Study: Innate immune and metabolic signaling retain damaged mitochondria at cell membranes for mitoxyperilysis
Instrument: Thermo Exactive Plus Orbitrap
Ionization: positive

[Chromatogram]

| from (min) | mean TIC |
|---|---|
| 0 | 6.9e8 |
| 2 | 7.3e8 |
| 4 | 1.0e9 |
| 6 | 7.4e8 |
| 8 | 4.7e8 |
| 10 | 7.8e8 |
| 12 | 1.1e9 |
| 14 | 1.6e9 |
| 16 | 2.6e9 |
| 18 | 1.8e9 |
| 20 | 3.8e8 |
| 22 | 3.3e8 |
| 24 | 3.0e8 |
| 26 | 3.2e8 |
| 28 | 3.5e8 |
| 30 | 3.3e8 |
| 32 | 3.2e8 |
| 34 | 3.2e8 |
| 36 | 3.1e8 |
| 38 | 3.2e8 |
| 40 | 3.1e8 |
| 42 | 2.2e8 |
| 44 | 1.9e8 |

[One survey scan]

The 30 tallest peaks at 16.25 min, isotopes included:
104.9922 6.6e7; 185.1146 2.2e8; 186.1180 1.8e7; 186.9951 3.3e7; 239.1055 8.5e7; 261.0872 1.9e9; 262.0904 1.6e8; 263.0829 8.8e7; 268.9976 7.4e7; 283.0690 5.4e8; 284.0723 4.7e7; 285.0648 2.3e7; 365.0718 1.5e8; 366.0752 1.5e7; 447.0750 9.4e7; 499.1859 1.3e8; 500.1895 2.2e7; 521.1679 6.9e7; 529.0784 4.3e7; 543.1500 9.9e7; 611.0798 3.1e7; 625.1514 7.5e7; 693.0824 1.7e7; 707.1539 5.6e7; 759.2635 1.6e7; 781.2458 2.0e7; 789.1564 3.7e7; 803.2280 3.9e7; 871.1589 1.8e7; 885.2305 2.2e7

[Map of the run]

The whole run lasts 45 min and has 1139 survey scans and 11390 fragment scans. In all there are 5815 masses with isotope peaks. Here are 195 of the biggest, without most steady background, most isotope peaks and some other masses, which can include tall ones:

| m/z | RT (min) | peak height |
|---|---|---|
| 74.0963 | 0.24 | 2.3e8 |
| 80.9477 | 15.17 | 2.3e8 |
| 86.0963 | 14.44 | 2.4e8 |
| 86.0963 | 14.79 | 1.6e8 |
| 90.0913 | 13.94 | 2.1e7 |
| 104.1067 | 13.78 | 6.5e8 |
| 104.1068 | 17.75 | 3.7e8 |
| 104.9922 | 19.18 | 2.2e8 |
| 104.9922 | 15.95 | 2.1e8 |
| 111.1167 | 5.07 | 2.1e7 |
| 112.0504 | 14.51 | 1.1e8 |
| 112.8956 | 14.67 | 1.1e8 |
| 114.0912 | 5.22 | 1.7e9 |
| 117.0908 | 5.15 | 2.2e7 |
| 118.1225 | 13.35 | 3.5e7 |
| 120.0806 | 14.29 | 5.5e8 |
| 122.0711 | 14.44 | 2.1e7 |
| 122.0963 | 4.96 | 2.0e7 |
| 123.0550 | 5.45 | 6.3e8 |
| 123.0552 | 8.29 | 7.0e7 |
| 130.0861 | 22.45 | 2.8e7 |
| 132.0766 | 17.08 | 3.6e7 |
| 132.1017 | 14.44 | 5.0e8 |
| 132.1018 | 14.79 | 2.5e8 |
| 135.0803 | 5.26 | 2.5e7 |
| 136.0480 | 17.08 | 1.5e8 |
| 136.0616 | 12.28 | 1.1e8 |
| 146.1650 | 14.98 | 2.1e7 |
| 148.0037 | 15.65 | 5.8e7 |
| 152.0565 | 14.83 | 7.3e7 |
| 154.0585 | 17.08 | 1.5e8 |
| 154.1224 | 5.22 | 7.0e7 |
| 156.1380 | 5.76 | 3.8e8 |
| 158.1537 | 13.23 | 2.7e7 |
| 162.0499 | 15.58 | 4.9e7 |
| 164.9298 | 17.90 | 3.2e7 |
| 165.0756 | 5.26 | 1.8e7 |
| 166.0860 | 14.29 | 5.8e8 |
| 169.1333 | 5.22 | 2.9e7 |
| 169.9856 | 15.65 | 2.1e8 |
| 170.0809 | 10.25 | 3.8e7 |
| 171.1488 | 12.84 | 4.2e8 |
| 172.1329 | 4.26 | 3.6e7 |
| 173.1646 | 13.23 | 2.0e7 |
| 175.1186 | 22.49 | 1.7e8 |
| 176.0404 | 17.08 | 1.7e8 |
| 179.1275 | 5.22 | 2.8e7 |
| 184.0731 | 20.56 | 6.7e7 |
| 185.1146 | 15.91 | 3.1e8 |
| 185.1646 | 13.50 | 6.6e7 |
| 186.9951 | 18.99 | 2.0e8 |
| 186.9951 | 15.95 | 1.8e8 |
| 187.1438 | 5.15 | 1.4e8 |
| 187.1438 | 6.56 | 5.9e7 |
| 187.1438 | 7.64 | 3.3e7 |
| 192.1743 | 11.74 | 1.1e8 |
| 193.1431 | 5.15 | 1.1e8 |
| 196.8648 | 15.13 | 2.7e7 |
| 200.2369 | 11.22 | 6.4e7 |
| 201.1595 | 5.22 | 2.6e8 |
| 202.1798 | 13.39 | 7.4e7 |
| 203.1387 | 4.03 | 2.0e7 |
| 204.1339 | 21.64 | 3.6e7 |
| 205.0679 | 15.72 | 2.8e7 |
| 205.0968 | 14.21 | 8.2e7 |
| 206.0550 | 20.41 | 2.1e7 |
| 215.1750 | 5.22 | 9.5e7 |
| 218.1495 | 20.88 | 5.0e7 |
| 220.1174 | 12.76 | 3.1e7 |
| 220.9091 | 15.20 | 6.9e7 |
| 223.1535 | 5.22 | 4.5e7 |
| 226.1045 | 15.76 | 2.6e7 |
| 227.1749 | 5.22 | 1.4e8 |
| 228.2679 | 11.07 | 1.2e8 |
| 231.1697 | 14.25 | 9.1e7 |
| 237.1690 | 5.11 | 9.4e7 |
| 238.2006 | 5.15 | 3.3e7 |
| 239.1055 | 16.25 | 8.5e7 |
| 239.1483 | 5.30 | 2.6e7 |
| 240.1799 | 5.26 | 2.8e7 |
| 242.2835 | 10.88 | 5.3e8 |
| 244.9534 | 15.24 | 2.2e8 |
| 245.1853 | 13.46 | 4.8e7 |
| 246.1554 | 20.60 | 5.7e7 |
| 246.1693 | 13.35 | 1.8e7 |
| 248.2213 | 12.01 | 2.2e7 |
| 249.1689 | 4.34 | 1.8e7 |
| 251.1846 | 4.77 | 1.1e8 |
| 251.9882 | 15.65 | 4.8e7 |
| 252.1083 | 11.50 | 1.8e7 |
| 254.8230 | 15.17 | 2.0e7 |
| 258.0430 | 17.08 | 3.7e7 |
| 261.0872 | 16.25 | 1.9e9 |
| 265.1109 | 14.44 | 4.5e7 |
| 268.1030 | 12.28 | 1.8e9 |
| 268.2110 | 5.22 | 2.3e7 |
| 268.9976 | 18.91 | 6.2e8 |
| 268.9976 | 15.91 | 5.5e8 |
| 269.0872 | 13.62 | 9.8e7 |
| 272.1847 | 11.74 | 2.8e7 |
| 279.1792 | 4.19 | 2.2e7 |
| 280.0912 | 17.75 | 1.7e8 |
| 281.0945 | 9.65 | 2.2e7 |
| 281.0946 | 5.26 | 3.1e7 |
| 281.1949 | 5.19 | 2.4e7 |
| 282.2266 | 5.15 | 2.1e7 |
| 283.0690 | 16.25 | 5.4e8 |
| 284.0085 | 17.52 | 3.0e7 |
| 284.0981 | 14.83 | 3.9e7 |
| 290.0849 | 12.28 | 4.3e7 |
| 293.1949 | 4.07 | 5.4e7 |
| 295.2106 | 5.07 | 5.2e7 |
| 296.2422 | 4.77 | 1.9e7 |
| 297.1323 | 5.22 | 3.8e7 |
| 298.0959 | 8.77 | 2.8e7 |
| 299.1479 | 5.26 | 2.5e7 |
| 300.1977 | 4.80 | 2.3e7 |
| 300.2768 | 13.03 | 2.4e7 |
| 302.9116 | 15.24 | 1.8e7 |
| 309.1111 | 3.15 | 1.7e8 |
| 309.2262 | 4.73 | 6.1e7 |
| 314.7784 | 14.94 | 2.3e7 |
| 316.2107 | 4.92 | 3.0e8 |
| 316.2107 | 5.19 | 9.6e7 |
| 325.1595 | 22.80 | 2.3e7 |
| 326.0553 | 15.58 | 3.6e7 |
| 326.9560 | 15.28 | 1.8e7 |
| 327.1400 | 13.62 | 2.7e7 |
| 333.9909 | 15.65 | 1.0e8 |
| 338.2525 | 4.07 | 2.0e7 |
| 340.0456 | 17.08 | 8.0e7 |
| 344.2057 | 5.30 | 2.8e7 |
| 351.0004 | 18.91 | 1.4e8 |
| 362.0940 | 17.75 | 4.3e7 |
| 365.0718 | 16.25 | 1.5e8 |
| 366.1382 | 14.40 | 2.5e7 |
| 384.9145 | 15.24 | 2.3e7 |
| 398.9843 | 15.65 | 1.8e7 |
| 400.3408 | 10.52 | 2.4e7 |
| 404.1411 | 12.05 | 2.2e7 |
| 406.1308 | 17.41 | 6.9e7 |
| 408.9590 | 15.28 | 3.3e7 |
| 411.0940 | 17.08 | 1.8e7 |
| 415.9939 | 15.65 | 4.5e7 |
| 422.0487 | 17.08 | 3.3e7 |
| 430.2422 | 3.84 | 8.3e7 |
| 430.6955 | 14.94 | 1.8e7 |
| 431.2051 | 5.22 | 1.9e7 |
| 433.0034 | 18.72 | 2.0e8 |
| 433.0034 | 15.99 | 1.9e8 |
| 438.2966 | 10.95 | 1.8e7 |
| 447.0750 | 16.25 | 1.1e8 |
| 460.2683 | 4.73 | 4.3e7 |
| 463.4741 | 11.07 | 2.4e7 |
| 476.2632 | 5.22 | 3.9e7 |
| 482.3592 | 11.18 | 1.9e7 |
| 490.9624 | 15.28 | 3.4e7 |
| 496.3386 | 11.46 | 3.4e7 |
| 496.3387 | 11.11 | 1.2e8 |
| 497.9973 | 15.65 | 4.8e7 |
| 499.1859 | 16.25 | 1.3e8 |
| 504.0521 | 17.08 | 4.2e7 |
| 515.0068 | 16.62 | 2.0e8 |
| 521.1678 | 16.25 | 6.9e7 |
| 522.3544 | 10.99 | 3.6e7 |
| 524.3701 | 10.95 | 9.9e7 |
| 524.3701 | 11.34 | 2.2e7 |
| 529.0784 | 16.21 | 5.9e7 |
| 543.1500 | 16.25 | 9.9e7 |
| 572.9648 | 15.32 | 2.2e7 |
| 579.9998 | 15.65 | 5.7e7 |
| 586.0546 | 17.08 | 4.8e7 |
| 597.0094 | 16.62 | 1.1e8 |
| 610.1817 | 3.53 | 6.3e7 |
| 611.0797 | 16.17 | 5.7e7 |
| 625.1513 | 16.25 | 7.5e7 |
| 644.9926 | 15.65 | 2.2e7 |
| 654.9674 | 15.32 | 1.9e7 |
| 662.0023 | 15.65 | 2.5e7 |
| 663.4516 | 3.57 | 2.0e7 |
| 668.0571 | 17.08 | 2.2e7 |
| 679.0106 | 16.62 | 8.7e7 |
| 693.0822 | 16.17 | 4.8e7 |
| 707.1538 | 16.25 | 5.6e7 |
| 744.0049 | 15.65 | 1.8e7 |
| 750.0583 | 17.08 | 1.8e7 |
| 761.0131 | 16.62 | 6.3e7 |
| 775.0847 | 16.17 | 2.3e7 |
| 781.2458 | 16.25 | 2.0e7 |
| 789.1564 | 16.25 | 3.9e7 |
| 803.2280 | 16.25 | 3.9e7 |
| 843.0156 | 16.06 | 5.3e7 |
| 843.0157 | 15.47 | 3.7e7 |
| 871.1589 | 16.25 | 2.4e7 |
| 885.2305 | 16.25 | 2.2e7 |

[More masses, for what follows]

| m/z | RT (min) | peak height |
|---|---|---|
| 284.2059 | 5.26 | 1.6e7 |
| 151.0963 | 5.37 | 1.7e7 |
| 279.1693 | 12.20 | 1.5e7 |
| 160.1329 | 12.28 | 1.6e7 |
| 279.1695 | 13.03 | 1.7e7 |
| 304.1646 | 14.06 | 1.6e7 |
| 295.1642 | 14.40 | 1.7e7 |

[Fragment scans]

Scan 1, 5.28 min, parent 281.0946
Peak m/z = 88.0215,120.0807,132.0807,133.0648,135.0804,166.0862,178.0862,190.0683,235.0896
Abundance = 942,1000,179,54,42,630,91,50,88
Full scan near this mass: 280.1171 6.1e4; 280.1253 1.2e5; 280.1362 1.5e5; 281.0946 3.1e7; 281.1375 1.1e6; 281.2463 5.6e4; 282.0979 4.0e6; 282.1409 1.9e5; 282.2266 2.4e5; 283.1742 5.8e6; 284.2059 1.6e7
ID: Tentatively 3-phenyl-2-(1,3-thiazolidine-4-carbonylamino)propanoic acid, O=C(O)C(Cc1ccccc1)NC(=O)C1CSCN1 or a related isomer (C13H16N2O3S, [M+H]+). Class: Carboxylic acids and derivatives.
Candidates for C13H16N2O3S [M+H]+, with the chance of each: 3-phenyl-2-(1,3-thiazolidine-4-carbonylamino)propanoic acid, O=C(O)C(Cc1ccccc1)NC(=O)C1CSCN1 (41%) | something else (59%)
Annotated peaks: m/z 88.0215 C3H6NS+ | m/z 120.0807 C8H10N+ | m/z 132.0807 C9H10N+ | m/z 133.0648 C9H9O+ | m/z 135.0804 C9H11O+ | m/z 166.0862 C9H12NO2+ | m/z 178.0862 C10H12NO2+ | m/z 190.0683 C11H12NS+ | m/z 235.0896 C12H15N2OS+

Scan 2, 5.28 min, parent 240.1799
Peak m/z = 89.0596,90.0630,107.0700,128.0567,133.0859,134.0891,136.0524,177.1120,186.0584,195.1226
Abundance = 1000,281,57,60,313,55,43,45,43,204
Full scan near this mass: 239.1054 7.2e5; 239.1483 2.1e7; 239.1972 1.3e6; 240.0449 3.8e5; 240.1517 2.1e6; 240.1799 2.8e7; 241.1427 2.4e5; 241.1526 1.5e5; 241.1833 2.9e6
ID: Likely 3,6,9,12-Tetraoxatetradecan-1-ol, CCOCCOCCOCCOCCO (C10H22O5, [M+NH4]+).
Candidates for C10H22O5 [M+NH4]+, with the chance of each: 3,6,9,12-Tetraoxatetradecan-1-ol, CCOCCOCCOCCOCCO (75%) | something else (25%)
Annotated peaks: m/z 89.0596 C4H9O2+ | m/z 107.0700 C4H11O3+ (piece *OCCOCCO) | m/z 177.1120 C8H17O4+ | m/z 195.1226 C8H19O5+

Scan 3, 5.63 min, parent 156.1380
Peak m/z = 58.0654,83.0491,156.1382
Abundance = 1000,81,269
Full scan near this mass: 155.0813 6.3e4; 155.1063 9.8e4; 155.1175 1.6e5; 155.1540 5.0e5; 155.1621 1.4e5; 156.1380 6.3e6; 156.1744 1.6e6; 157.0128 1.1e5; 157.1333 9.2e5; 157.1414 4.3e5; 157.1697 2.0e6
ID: Likely Triacetonamine, CC1(C)CC(=O)CC(C)(C)N1 (C9H17NO, [M+H]+). Class: Piperidines.
Candidates for C9H17NO [M+H]+, with the chance of each: Triacetonamine, CC1(C)CC(=O)CC(C)(C)N1 (86%) | something else (14%)
Annotated peaks: m/z 58.0654 C3H8N+ | m/z 83.0491 C5H7O+ | m/z 156.1382 C9H18NO+ (precursor)

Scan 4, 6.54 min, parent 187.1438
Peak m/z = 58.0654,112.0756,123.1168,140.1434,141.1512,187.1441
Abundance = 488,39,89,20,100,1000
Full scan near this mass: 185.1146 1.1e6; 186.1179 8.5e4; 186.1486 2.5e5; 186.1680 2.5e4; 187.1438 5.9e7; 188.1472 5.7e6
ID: [M+H]+ of C9H18N2O2; best candidate, uncertain: 2,2,6,6-tetramethyl-4-nitropiperidine, CC1(C)CC([N+](=O)[O-])CC(C)(C)N1.
Candidates for C9H18N2O2 [M+H]+, with the chance of each: 2,2,6,6-tetramethyl-4-nitropiperidine, CC1(C)CC([N+](=O)[O-])CC(C)(C)N1 (62%) | something else (38%)
Annotated peaks: m/z 58.0654 C3H8N+ | m/z 112.0756 C6H10NO+ | m/z 187.1441 C9H19N2O2+ (precursor)

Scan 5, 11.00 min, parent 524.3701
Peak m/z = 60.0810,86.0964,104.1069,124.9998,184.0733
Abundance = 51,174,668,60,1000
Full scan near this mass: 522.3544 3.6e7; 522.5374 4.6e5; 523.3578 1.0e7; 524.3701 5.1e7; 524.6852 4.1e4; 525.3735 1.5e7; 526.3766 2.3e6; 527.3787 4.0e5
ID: Lipid: LPC 18:0 (C26H54NO7P, [M+H]+).
Annotated peaks: m/z 60.0810 C3H10N+ | m/z 86.0964 C5H12N+ | m/z 104.1069 C5H14NO+ | m/z 124.9998 C2H6O4P+ | m/z 184.0733 C5H15NO4P+

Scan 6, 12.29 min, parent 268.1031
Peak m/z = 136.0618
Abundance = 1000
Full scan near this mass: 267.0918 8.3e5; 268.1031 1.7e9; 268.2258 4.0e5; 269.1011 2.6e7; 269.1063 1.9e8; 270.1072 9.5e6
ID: Adenosine, Nc1ncnc2c1ncn2C1OC(CO)C(O)C1O; C10H13N5O4, [M+H]+. No standard was run.
Candidates for C10H13N5O4 [M+H]+, with the chance of each: Adenosine, Nc1ncnc2c1ncn2C1OC(CO)C(O)C1O (91%) | something else (9%)
Annotated peaks: m/z 136.0618 C5H6N5+ protonated adenine

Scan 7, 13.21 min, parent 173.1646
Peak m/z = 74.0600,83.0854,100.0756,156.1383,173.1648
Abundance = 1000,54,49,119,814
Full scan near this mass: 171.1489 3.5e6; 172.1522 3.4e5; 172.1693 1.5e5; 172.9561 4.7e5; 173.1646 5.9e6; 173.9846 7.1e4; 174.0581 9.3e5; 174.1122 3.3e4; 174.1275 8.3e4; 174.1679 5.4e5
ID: [M+H]+ of C9H20N2O; best candidate, uncertain: 1-hydroxy-2,2,6,6-tetramethylpiperidin-4-amine, CC1(C)CC(N)CC(C)(C)N1O.
Candidates for C9H20N2O [M+H]+, with the chance of each: 1-hydroxy-2,2,6,6-tetramethylpiperidin-4-amine, CC1(C)CC(N)CC(C)(C)N1O (53%) | something else (47%)
Annotated peaks: m/z 74.0600 C3H8NO+ | m/z 83.0854 C6H11+ | m/z 100.0756 C5H10NO+ | m/z 156.1383 C9H18NO+ | m/z 173.1648 C9H21N2O+ (precursor)

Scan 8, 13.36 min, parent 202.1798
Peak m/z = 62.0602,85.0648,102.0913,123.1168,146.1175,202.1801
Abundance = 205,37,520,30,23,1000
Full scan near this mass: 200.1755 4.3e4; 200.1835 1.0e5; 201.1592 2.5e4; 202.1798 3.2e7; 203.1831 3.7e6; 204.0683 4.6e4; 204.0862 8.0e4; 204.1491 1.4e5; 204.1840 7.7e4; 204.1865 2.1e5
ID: C11H23NO2, seen as [M+H]+. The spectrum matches 4-Hydroxy-1-(2-hydroxyethyl)-2,2,6,6-tetramethylpiperidine, CC1(C)CC(O)CC(C)(C)N1CCO (MSI level 2).
Annotated peaks: m/z 62.0602 C2H8NO+ | m/z 85.0648 C5H9O+ | m/z 102.0913 C5H12NO+ | m/z 123.1168 C9H15+ | m/z 146.1175 C7H16NO2+ | m/z 202.1801 C11H24NO2+ (precursor)

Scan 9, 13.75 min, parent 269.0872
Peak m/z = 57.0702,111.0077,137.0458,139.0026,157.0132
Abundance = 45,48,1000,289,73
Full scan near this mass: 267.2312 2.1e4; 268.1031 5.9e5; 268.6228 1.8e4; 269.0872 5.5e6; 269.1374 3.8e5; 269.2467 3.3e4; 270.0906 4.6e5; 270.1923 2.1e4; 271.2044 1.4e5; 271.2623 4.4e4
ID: Likely Inosine, O=c1nc[nH]c2c1ncn2C1OC(CO)C(O)C1O (C10H12N4O5, [M+H]+).
Candidates for C10H12N4O5 [M+H]+, with the chance of each: Inosine, O=c1nc[nH]c2c1ncn2C1OC(CO)C(O)C1O (74%) | Allopurinol riboside, OCC1OC(n2ncc3c(O)ncnc32)C(O)C1O (8%) | something else (18%)
Annotated peaks: m/z 57.0702 C4H9+ | m/z 111.0077 C5H3O3+ | m/z 137.0458 C5H5N4O+ (piece *n1cnc2c(=O)nc[nH]c21) | m/z 157.0132 C6H5O5+

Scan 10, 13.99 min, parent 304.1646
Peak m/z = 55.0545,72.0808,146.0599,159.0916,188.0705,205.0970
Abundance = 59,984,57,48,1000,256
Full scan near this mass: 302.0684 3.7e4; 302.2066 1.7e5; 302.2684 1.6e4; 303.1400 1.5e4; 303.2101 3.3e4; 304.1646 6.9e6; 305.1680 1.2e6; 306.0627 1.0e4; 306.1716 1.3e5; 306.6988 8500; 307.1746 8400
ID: [M+H]+, C16H21N3O3, CC(C)C(N)C(=O)NC(Cc1c[nH]c2ccccc12)C(=O)O, Val-trp [level 2].
Annotated peaks: m/z 55.0545 C4H7+ | m/z 72.0808 C4H10N+ valine immonium | m/z 146.0599 C9H8NO+ | m/z 159.0916 C10H11N2+ tryptophan immonium | m/z 188.0705 C11H10NO2+ (piece *C(Cc1c[nH]c2ccccc12)C(=O)O) | m/z 205.0970 C11H13N2O2+ (piece *NC(Cc1c[nH]c2ccccc12)C(=O)O)

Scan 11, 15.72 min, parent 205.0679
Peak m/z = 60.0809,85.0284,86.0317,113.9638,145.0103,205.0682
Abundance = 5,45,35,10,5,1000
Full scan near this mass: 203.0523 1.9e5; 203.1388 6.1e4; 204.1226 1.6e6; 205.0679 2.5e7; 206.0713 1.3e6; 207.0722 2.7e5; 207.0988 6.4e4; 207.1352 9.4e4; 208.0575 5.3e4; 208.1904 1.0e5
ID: [M+Na]+ of C6H14O6; probably Mannitol, OCC(O)C(O)C(O)C(O)CO or a near isomer.

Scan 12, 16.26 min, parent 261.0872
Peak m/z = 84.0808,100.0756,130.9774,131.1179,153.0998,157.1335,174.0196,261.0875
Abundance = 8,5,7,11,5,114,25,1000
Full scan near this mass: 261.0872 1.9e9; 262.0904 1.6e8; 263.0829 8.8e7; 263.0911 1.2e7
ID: 4-(2-Hydroxyethyl)-1-piperazineethanesulfonic acid, O=S(=O)(O)CCN1CCN(CCO)CC1; C8H18N2O4S, [M+Na]+. No standard was run.
Candidates for C8H18N2O4S [M+Na]+, with the chance of each: 4-(2-Hydroxyethyl)-1-piperazineethanesulfonic acid, O=S(=O)(O)CCN1CCN(CCO)CC1 (96%) | something else (4%)
Annotated peaks: m/z 84.0808 C5H10N+ | m/z 100.0756 C5H10NO+ | m/z 130.9774 C2H4NaO3S+ | m/z 131.1179 C6H15N2O+ (piece *N1CCN(CCO)CC1) | m/z 153.0998 C6H14N2NaO+ | m/z 157.1335 C8H17N2O+ (piece *CCN1CCN(CCO)CC1) | m/z 174.0196 C4H9NNaO3S+ | m/z 261.0875 C8H18N2NaO4S+ (precursor)

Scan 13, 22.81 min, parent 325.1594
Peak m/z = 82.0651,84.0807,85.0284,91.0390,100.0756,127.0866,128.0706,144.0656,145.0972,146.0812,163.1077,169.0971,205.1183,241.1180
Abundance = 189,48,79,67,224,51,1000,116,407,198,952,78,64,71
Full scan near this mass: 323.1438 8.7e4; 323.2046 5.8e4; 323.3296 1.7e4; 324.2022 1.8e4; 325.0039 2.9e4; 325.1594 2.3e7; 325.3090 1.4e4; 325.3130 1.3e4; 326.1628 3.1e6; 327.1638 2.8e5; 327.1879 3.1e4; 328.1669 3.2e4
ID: [M+H]+ of C12H24N2O8; probably 5-(beta-galactosyloxy)-lysine, NCC(CCC(N)C(=O)O)OC1OC(CO)C(O)C(O)C1O or a near isomer. Class: Fatty Acyls.
Annotated peaks: m/z 82.0651 C5H8N+ | m/z 84.0807 C5H10N+ | m/z 85.0284 C4H5O2+ | m/z 91.0390 C3H7O3+ | m/z 100.0756 C5H10NO+ | m/z 127.0866 C6H11N2O+ | m/z 128.0706 C6H10NO2+ | m/z 144.0656 C6H10NO3+ | m/z 145.0972 C6H13N2O2+ | m/z 146.0812 C6H12NO3+ | m/z 163.1077 C6H15N2O3+ | m/z 169.0971 C8H13N2O2+ | m/z 205.1183 C8H17N2O4+ | m/z 241.1180 C11H17N2O4+

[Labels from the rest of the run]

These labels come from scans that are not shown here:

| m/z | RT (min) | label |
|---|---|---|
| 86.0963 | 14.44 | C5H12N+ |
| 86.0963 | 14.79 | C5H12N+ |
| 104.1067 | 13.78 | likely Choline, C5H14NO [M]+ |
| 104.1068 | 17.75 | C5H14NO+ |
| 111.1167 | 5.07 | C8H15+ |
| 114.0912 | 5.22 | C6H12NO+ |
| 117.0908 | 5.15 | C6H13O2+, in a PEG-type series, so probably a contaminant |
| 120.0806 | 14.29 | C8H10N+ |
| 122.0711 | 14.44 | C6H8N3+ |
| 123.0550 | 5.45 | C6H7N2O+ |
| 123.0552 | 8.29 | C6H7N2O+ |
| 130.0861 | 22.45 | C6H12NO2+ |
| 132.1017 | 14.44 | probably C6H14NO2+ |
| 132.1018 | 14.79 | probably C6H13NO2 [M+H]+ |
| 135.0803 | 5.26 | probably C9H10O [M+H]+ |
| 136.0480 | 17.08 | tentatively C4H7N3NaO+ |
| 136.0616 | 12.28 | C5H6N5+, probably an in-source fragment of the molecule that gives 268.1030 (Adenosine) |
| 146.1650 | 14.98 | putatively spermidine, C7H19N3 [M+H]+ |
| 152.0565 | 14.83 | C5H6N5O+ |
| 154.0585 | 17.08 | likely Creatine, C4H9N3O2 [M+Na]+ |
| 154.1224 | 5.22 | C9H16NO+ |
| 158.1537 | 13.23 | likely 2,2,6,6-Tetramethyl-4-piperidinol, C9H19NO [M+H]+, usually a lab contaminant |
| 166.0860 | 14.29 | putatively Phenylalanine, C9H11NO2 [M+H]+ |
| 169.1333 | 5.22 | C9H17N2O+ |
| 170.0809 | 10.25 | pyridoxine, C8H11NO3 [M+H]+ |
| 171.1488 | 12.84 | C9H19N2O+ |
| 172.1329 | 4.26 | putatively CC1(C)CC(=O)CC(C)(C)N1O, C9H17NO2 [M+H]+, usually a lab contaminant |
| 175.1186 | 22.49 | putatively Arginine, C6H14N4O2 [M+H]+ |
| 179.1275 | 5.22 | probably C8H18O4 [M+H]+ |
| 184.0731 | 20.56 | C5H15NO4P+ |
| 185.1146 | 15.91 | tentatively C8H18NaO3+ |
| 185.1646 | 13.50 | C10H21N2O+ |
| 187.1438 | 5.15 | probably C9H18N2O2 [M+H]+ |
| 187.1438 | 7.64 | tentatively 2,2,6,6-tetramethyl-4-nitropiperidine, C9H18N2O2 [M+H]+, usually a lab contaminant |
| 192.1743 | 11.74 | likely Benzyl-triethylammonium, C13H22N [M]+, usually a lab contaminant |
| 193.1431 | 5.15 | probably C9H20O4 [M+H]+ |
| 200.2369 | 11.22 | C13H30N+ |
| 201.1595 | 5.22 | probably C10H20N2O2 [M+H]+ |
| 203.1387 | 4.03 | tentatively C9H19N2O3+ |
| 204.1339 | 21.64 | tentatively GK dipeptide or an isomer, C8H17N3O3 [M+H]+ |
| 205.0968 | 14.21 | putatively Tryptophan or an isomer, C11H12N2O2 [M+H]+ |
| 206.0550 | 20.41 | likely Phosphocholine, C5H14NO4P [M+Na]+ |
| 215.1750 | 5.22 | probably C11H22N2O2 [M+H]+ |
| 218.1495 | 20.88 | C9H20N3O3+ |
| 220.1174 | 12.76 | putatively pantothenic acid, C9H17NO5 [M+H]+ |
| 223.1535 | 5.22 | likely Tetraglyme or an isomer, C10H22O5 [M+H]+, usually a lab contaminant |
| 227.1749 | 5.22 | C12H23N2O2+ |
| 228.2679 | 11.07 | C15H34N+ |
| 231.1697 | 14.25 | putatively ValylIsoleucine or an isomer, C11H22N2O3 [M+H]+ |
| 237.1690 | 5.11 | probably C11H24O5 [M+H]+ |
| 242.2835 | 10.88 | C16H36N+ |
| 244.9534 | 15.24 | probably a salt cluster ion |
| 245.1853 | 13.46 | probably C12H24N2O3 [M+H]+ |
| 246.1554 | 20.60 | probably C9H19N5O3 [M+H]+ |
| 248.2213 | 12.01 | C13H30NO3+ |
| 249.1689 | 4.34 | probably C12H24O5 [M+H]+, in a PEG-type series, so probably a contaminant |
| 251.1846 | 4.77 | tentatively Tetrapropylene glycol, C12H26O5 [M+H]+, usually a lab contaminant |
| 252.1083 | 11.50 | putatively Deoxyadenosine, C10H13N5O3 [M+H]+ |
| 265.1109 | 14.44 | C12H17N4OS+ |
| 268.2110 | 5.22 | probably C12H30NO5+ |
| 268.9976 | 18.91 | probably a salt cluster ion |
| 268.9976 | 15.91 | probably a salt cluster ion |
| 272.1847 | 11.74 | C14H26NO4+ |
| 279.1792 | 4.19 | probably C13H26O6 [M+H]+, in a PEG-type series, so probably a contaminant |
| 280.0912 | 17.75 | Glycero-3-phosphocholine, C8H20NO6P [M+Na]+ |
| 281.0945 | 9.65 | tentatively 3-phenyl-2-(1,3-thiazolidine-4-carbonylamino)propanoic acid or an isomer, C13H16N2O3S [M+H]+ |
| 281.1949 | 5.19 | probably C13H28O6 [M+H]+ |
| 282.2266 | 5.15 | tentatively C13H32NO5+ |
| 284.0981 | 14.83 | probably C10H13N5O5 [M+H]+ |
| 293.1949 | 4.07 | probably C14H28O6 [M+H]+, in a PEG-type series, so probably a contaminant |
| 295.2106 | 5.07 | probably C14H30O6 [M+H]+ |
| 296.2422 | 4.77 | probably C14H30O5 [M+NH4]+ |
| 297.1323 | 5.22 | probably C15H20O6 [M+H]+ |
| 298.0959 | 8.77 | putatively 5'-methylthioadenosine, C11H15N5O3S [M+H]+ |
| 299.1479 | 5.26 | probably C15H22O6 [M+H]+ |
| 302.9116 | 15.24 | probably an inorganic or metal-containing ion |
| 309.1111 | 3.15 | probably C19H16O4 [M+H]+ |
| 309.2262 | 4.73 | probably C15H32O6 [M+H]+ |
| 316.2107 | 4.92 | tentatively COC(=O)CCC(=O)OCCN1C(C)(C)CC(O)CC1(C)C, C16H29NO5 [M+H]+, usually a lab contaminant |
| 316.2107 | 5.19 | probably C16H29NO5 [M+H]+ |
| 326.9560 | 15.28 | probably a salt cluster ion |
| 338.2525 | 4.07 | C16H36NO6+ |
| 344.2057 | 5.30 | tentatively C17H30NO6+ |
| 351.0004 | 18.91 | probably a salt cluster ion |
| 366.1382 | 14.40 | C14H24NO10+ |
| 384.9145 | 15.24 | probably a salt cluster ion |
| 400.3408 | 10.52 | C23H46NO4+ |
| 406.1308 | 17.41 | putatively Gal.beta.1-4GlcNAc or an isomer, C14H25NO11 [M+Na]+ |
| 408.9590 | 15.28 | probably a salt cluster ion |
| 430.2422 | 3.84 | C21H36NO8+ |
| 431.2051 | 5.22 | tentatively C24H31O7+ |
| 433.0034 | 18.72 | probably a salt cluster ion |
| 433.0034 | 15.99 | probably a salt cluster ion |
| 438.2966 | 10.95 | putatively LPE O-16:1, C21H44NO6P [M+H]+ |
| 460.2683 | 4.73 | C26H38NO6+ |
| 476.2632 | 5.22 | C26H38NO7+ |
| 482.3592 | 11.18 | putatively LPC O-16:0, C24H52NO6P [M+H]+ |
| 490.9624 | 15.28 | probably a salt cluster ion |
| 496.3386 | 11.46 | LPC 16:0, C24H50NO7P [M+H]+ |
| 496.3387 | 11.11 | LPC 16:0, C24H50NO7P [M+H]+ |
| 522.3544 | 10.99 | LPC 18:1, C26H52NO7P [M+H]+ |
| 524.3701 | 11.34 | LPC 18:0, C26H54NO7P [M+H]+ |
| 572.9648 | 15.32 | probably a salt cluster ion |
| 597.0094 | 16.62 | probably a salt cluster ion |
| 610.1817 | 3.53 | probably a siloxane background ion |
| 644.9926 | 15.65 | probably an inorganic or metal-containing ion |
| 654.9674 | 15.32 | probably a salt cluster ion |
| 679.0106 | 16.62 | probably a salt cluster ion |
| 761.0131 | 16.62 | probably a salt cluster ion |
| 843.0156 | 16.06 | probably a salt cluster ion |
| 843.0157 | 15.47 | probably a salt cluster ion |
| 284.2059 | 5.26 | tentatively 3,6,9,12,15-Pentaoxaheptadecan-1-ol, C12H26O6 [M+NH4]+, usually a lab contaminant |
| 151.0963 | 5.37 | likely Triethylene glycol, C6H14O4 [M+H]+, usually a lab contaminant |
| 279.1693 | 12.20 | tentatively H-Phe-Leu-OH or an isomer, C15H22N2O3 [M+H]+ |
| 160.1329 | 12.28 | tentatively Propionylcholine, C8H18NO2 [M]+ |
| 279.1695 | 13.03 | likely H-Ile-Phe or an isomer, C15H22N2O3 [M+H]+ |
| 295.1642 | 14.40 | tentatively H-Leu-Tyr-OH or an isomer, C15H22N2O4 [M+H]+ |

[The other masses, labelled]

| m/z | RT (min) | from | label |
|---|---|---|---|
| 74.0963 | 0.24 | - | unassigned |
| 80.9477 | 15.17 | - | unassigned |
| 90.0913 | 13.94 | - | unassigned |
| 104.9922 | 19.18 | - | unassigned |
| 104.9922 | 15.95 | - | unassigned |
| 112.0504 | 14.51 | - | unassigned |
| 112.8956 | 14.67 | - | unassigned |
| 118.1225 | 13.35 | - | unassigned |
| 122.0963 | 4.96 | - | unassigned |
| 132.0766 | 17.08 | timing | probably [M+H]+ of the molecule that gives 154.0585 (likely Creatine) |
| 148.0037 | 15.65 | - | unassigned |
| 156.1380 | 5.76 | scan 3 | likely Triacetonamine, C9H17NO [M+H]+, usually a lab contaminant |
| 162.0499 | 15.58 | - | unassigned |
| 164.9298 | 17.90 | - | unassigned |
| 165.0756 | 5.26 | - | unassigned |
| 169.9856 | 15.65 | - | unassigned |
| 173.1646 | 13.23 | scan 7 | tentatively 1-hydroxy-2,2,6,6-tetramethylpiperidin-4-amine, C9H20N2O [M+H]+ |
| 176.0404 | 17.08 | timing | probably [M+2Na-H]+ of the molecule that gives 154.0585 (likely Creatine) |
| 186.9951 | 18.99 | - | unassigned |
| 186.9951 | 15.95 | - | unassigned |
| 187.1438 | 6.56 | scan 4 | tentatively 2,2,6,6-tetramethyl-4-nitropiperidine, C9H18N2O2 [M+H]+, usually a lab contaminant |
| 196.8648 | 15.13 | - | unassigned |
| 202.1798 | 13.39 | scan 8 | putatively 4-Hydroxy-1-(2-hydroxyethyl)-2,2,6,6-tetramethylpiperidine, C11H23NO2 [M+H]+, usually a lab contaminant |
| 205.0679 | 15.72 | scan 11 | likely Mannitol or an isomer, C6H14O6 [M+Na]+ |
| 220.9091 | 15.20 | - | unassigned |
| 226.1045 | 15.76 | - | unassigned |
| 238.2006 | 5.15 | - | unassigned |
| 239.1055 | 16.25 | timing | probably [M+H]+ of the molecule that gives 261.0872 (C8H18N2O4S), usually a lab contaminant |
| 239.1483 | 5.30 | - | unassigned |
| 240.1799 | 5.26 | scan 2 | likely 3,6,9,12-Tetraoxatetradecan-1-ol, C10H22O5 [M+NH4]+, usually a lab contaminant |
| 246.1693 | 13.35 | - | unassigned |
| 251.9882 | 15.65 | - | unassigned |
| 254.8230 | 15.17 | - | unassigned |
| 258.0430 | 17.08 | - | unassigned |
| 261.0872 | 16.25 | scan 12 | 4-(2-Hydroxyethyl)-1-piperazineethanesulfonic acid, C8H18N2O4S [M+Na]+, usually a lab contaminant |
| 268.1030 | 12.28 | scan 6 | Adenosine, C10H13N5O4 [M+H]+ |
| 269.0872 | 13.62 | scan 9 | likely Inosine, C10H12N4O5 [M+H]+ |
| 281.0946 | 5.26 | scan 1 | tentatively 3-phenyl-2-(1,3-thiazolidine-4-carbonylamino)propanoic acid or an isomer, C13H16N2O3S [M+H]+ |
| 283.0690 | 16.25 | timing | probably [M+2Na-H]+ of the molecule that gives 261.0872 (C8H18N2O4S), usually a lab contaminant |
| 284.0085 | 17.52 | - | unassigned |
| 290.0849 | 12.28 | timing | probably [M+Na]+ of the molecule that gives 268.1030 (Adenosine) |
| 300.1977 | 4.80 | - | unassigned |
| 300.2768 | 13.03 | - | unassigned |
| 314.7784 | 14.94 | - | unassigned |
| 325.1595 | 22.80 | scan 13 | likely 5-(beta-galactosyloxy)-lysine or an isomer, C12H24N2O8 [M+H]+ |
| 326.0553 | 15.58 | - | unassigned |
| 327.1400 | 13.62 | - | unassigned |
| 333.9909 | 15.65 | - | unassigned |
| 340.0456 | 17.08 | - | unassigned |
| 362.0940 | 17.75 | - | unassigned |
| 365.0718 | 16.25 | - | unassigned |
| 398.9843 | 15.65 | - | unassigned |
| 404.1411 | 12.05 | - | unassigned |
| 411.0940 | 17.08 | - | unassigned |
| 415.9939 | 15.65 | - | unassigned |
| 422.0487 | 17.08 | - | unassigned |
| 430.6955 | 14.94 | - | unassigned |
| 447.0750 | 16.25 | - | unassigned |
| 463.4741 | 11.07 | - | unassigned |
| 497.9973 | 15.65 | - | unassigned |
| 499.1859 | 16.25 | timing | probably [2M+Na]+ of the molecule that gives 261.0872 (C8H18N2O4S), usually a lab contaminant |
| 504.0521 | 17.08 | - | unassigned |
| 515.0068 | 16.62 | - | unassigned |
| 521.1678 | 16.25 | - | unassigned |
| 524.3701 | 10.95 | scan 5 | LPC 18:0, C26H54NO7P [M+H]+ |
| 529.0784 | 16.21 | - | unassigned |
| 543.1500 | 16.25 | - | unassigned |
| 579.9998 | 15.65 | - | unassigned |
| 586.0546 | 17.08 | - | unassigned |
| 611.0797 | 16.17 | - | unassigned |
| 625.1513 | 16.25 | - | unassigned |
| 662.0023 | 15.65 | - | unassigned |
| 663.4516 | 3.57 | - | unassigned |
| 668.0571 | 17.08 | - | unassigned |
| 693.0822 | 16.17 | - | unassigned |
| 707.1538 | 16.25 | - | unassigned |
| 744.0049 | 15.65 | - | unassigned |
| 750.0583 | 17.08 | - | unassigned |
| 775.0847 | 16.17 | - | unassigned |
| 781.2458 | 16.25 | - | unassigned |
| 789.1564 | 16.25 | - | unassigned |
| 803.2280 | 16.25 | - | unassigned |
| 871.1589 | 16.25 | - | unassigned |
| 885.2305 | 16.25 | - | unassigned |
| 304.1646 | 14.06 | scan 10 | putatively Val-trp, C16H21N3O3 [M+H]+ |

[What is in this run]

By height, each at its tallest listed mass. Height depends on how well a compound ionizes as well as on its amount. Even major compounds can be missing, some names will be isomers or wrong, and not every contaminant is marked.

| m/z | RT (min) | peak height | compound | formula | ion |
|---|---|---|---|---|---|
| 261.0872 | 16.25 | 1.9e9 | 4-(2-Hydroxyethyl)-1-piperazineethanesulfonic acid, usually a lab contaminant | C8H18N2O4S | [M+Na]+ |
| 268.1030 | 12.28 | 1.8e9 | Adenosine | C10H13N5O4 | [M+H]+ |
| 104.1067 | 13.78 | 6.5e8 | likely Choline | C5H14NO | [M]+ |
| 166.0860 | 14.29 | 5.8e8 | putatively Phenylalanine | C9H11NO2 | [M+H]+ |
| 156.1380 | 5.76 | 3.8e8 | likely Triacetonamine, usually a lab contaminant | C9H17NO | [M+H]+ |
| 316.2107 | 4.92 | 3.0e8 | tentatively COC(=O)CCC(=O)OCCN1C(C)(C)CC(O)CC1(C)C, usually a lab contaminant | C16H29NO5 | [M+H]+ |
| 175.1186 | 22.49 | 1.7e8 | putatively Arginine | C6H14N4O2 | [M+H]+ |
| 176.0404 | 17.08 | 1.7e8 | likely Creatine | C4H9N3O2 | probably [M+2Na-H]+ |
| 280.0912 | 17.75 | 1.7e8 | Glycero-3-phosphocholine | C8H20NO6P | [M+Na]+ |
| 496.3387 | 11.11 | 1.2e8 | LPC 16:0 | C24H50NO7P | [M+H]+ |
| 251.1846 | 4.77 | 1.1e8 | tentatively Tetrapropylene glycol, usually a lab contaminant | C12H26O5 | [M+H]+ |
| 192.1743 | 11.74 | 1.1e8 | likely Benzyl-triethylammonium, usually a lab contaminant | C13H22N | [M]+ |
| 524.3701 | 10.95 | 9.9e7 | LPC 18:0 | C26H54NO7P | [M+H]+ |
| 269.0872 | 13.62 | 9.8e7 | likely Inosine | C10H12N4O5 | [M+H]+ |
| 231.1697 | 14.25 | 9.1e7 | putatively ValylIsoleucine or an isomer | C11H22N2O3 | [M+H]+ |
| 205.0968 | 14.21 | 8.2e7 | putatively Tryptophan or an isomer | C11H12N2O2 | [M+H]+ |
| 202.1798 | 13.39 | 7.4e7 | putatively 4-Hydroxy-1-(2-hydroxyethyl)-2,2,6,6-tetramethylpiperidine, usually a lab contaminant | C11H23NO2 | [M+H]+ |
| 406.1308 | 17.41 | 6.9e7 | putatively Gal.beta.1-4GlcNAc or an isomer | C14H25NO11 | [M+Na]+ |
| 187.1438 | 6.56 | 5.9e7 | tentatively 2,2,6,6-tetramethyl-4-nitropiperidine, usually a lab contaminant | C9H18N2O2 | [M+H]+ |
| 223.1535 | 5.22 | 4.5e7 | likely Tetraglyme or an isomer, usually a lab contaminant | C10H22O5 | [M+H]+ |
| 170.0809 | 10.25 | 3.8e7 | pyridoxine | C8H11NO3 | [M+H]+ |
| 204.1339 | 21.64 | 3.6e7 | tentatively GK dipeptide or an isomer | C8H17N3O3 | [M+H]+ |
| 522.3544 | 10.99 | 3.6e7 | LPC 18:1 | C26H52NO7P | [M+H]+ |
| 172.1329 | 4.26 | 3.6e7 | putatively CC1(C)CC(=O)CC(C)(C)N1O, usually a lab contaminant | C9H17NO2 | [M+H]+ |
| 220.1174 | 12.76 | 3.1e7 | putatively pantothenic acid | C9H17NO5 | [M+H]+ |
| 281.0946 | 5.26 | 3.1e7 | tentatively 3-phenyl-2-(1,3-thiazolidine-4-carbonylamino)propanoic acid or an isomer | C13H16N2O3S | [M+H]+ |
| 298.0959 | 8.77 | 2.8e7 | putatively 5'-methylthioadenosine | C11H15N5O3S | [M+H]+ |
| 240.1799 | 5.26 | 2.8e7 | likely 3,6,9,12-Tetraoxatetradecan-1-ol, usually a lab contaminant | C10H22O5 | [M+NH4]+ |
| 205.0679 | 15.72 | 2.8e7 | likely Mannitol or an isomer | C6H14O6 | [M+Na]+ |
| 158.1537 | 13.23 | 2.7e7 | likely 2,2,6,6-Tetramethyl-4-piperidinol, usually a lab contaminant | C9H19NO | [M+H]+ |
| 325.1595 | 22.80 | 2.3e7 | likely 5-(beta-galactosyloxy)-lysine or an isomer | C12H24N2O8 | [M+H]+ |
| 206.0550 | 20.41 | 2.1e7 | likely Phosphocholine | C5H14NO4P | [M+Na]+ |
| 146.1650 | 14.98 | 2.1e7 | putatively spermidine | C7H19N3 | [M+H]+ |
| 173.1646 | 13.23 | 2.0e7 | tentatively 1-hydroxy-2,2,6,6-tetramethylpiperidin-4-amine | C9H20N2O | [M+H]+ |
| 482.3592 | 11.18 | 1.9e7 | putatively LPC O-16:0 | C24H52NO6P | [M+H]+ |
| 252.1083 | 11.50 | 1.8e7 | putatively Deoxyadenosine | C10H13N5O3 | [M+H]+ |
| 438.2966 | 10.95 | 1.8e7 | putatively LPE O-16:1 | C21H44NO6P | [M+H]+ |
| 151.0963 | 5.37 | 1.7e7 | likely Triethylene glycol, usually a lab contaminant | C6H14O4 | [M+H]+ |
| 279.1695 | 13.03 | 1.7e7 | likely H-Ile-Phe or an isomer | C15H22N2O3 | [M+H]+ |
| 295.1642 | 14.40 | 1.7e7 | tentatively H-Leu-Tyr-OH or an isomer | C15H22N2O4 | [M+H]+ |
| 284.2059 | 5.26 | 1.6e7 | tentatively 3,6,9,12,15-Pentaoxaheptadecan-1-ol, usually a lab contaminant | C12H26O6 | [M+NH4]+ |
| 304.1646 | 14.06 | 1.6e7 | putatively Val-trp | C16H21N3O3 | [M+H]+ |
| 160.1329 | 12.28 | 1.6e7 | tentatively Propionylcholine | C8H18NO2 | [M]+ |
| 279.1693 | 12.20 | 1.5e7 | tentatively H-Phe-Leu-OH or an isomer | C15H22N2O3 | [M+H]+ |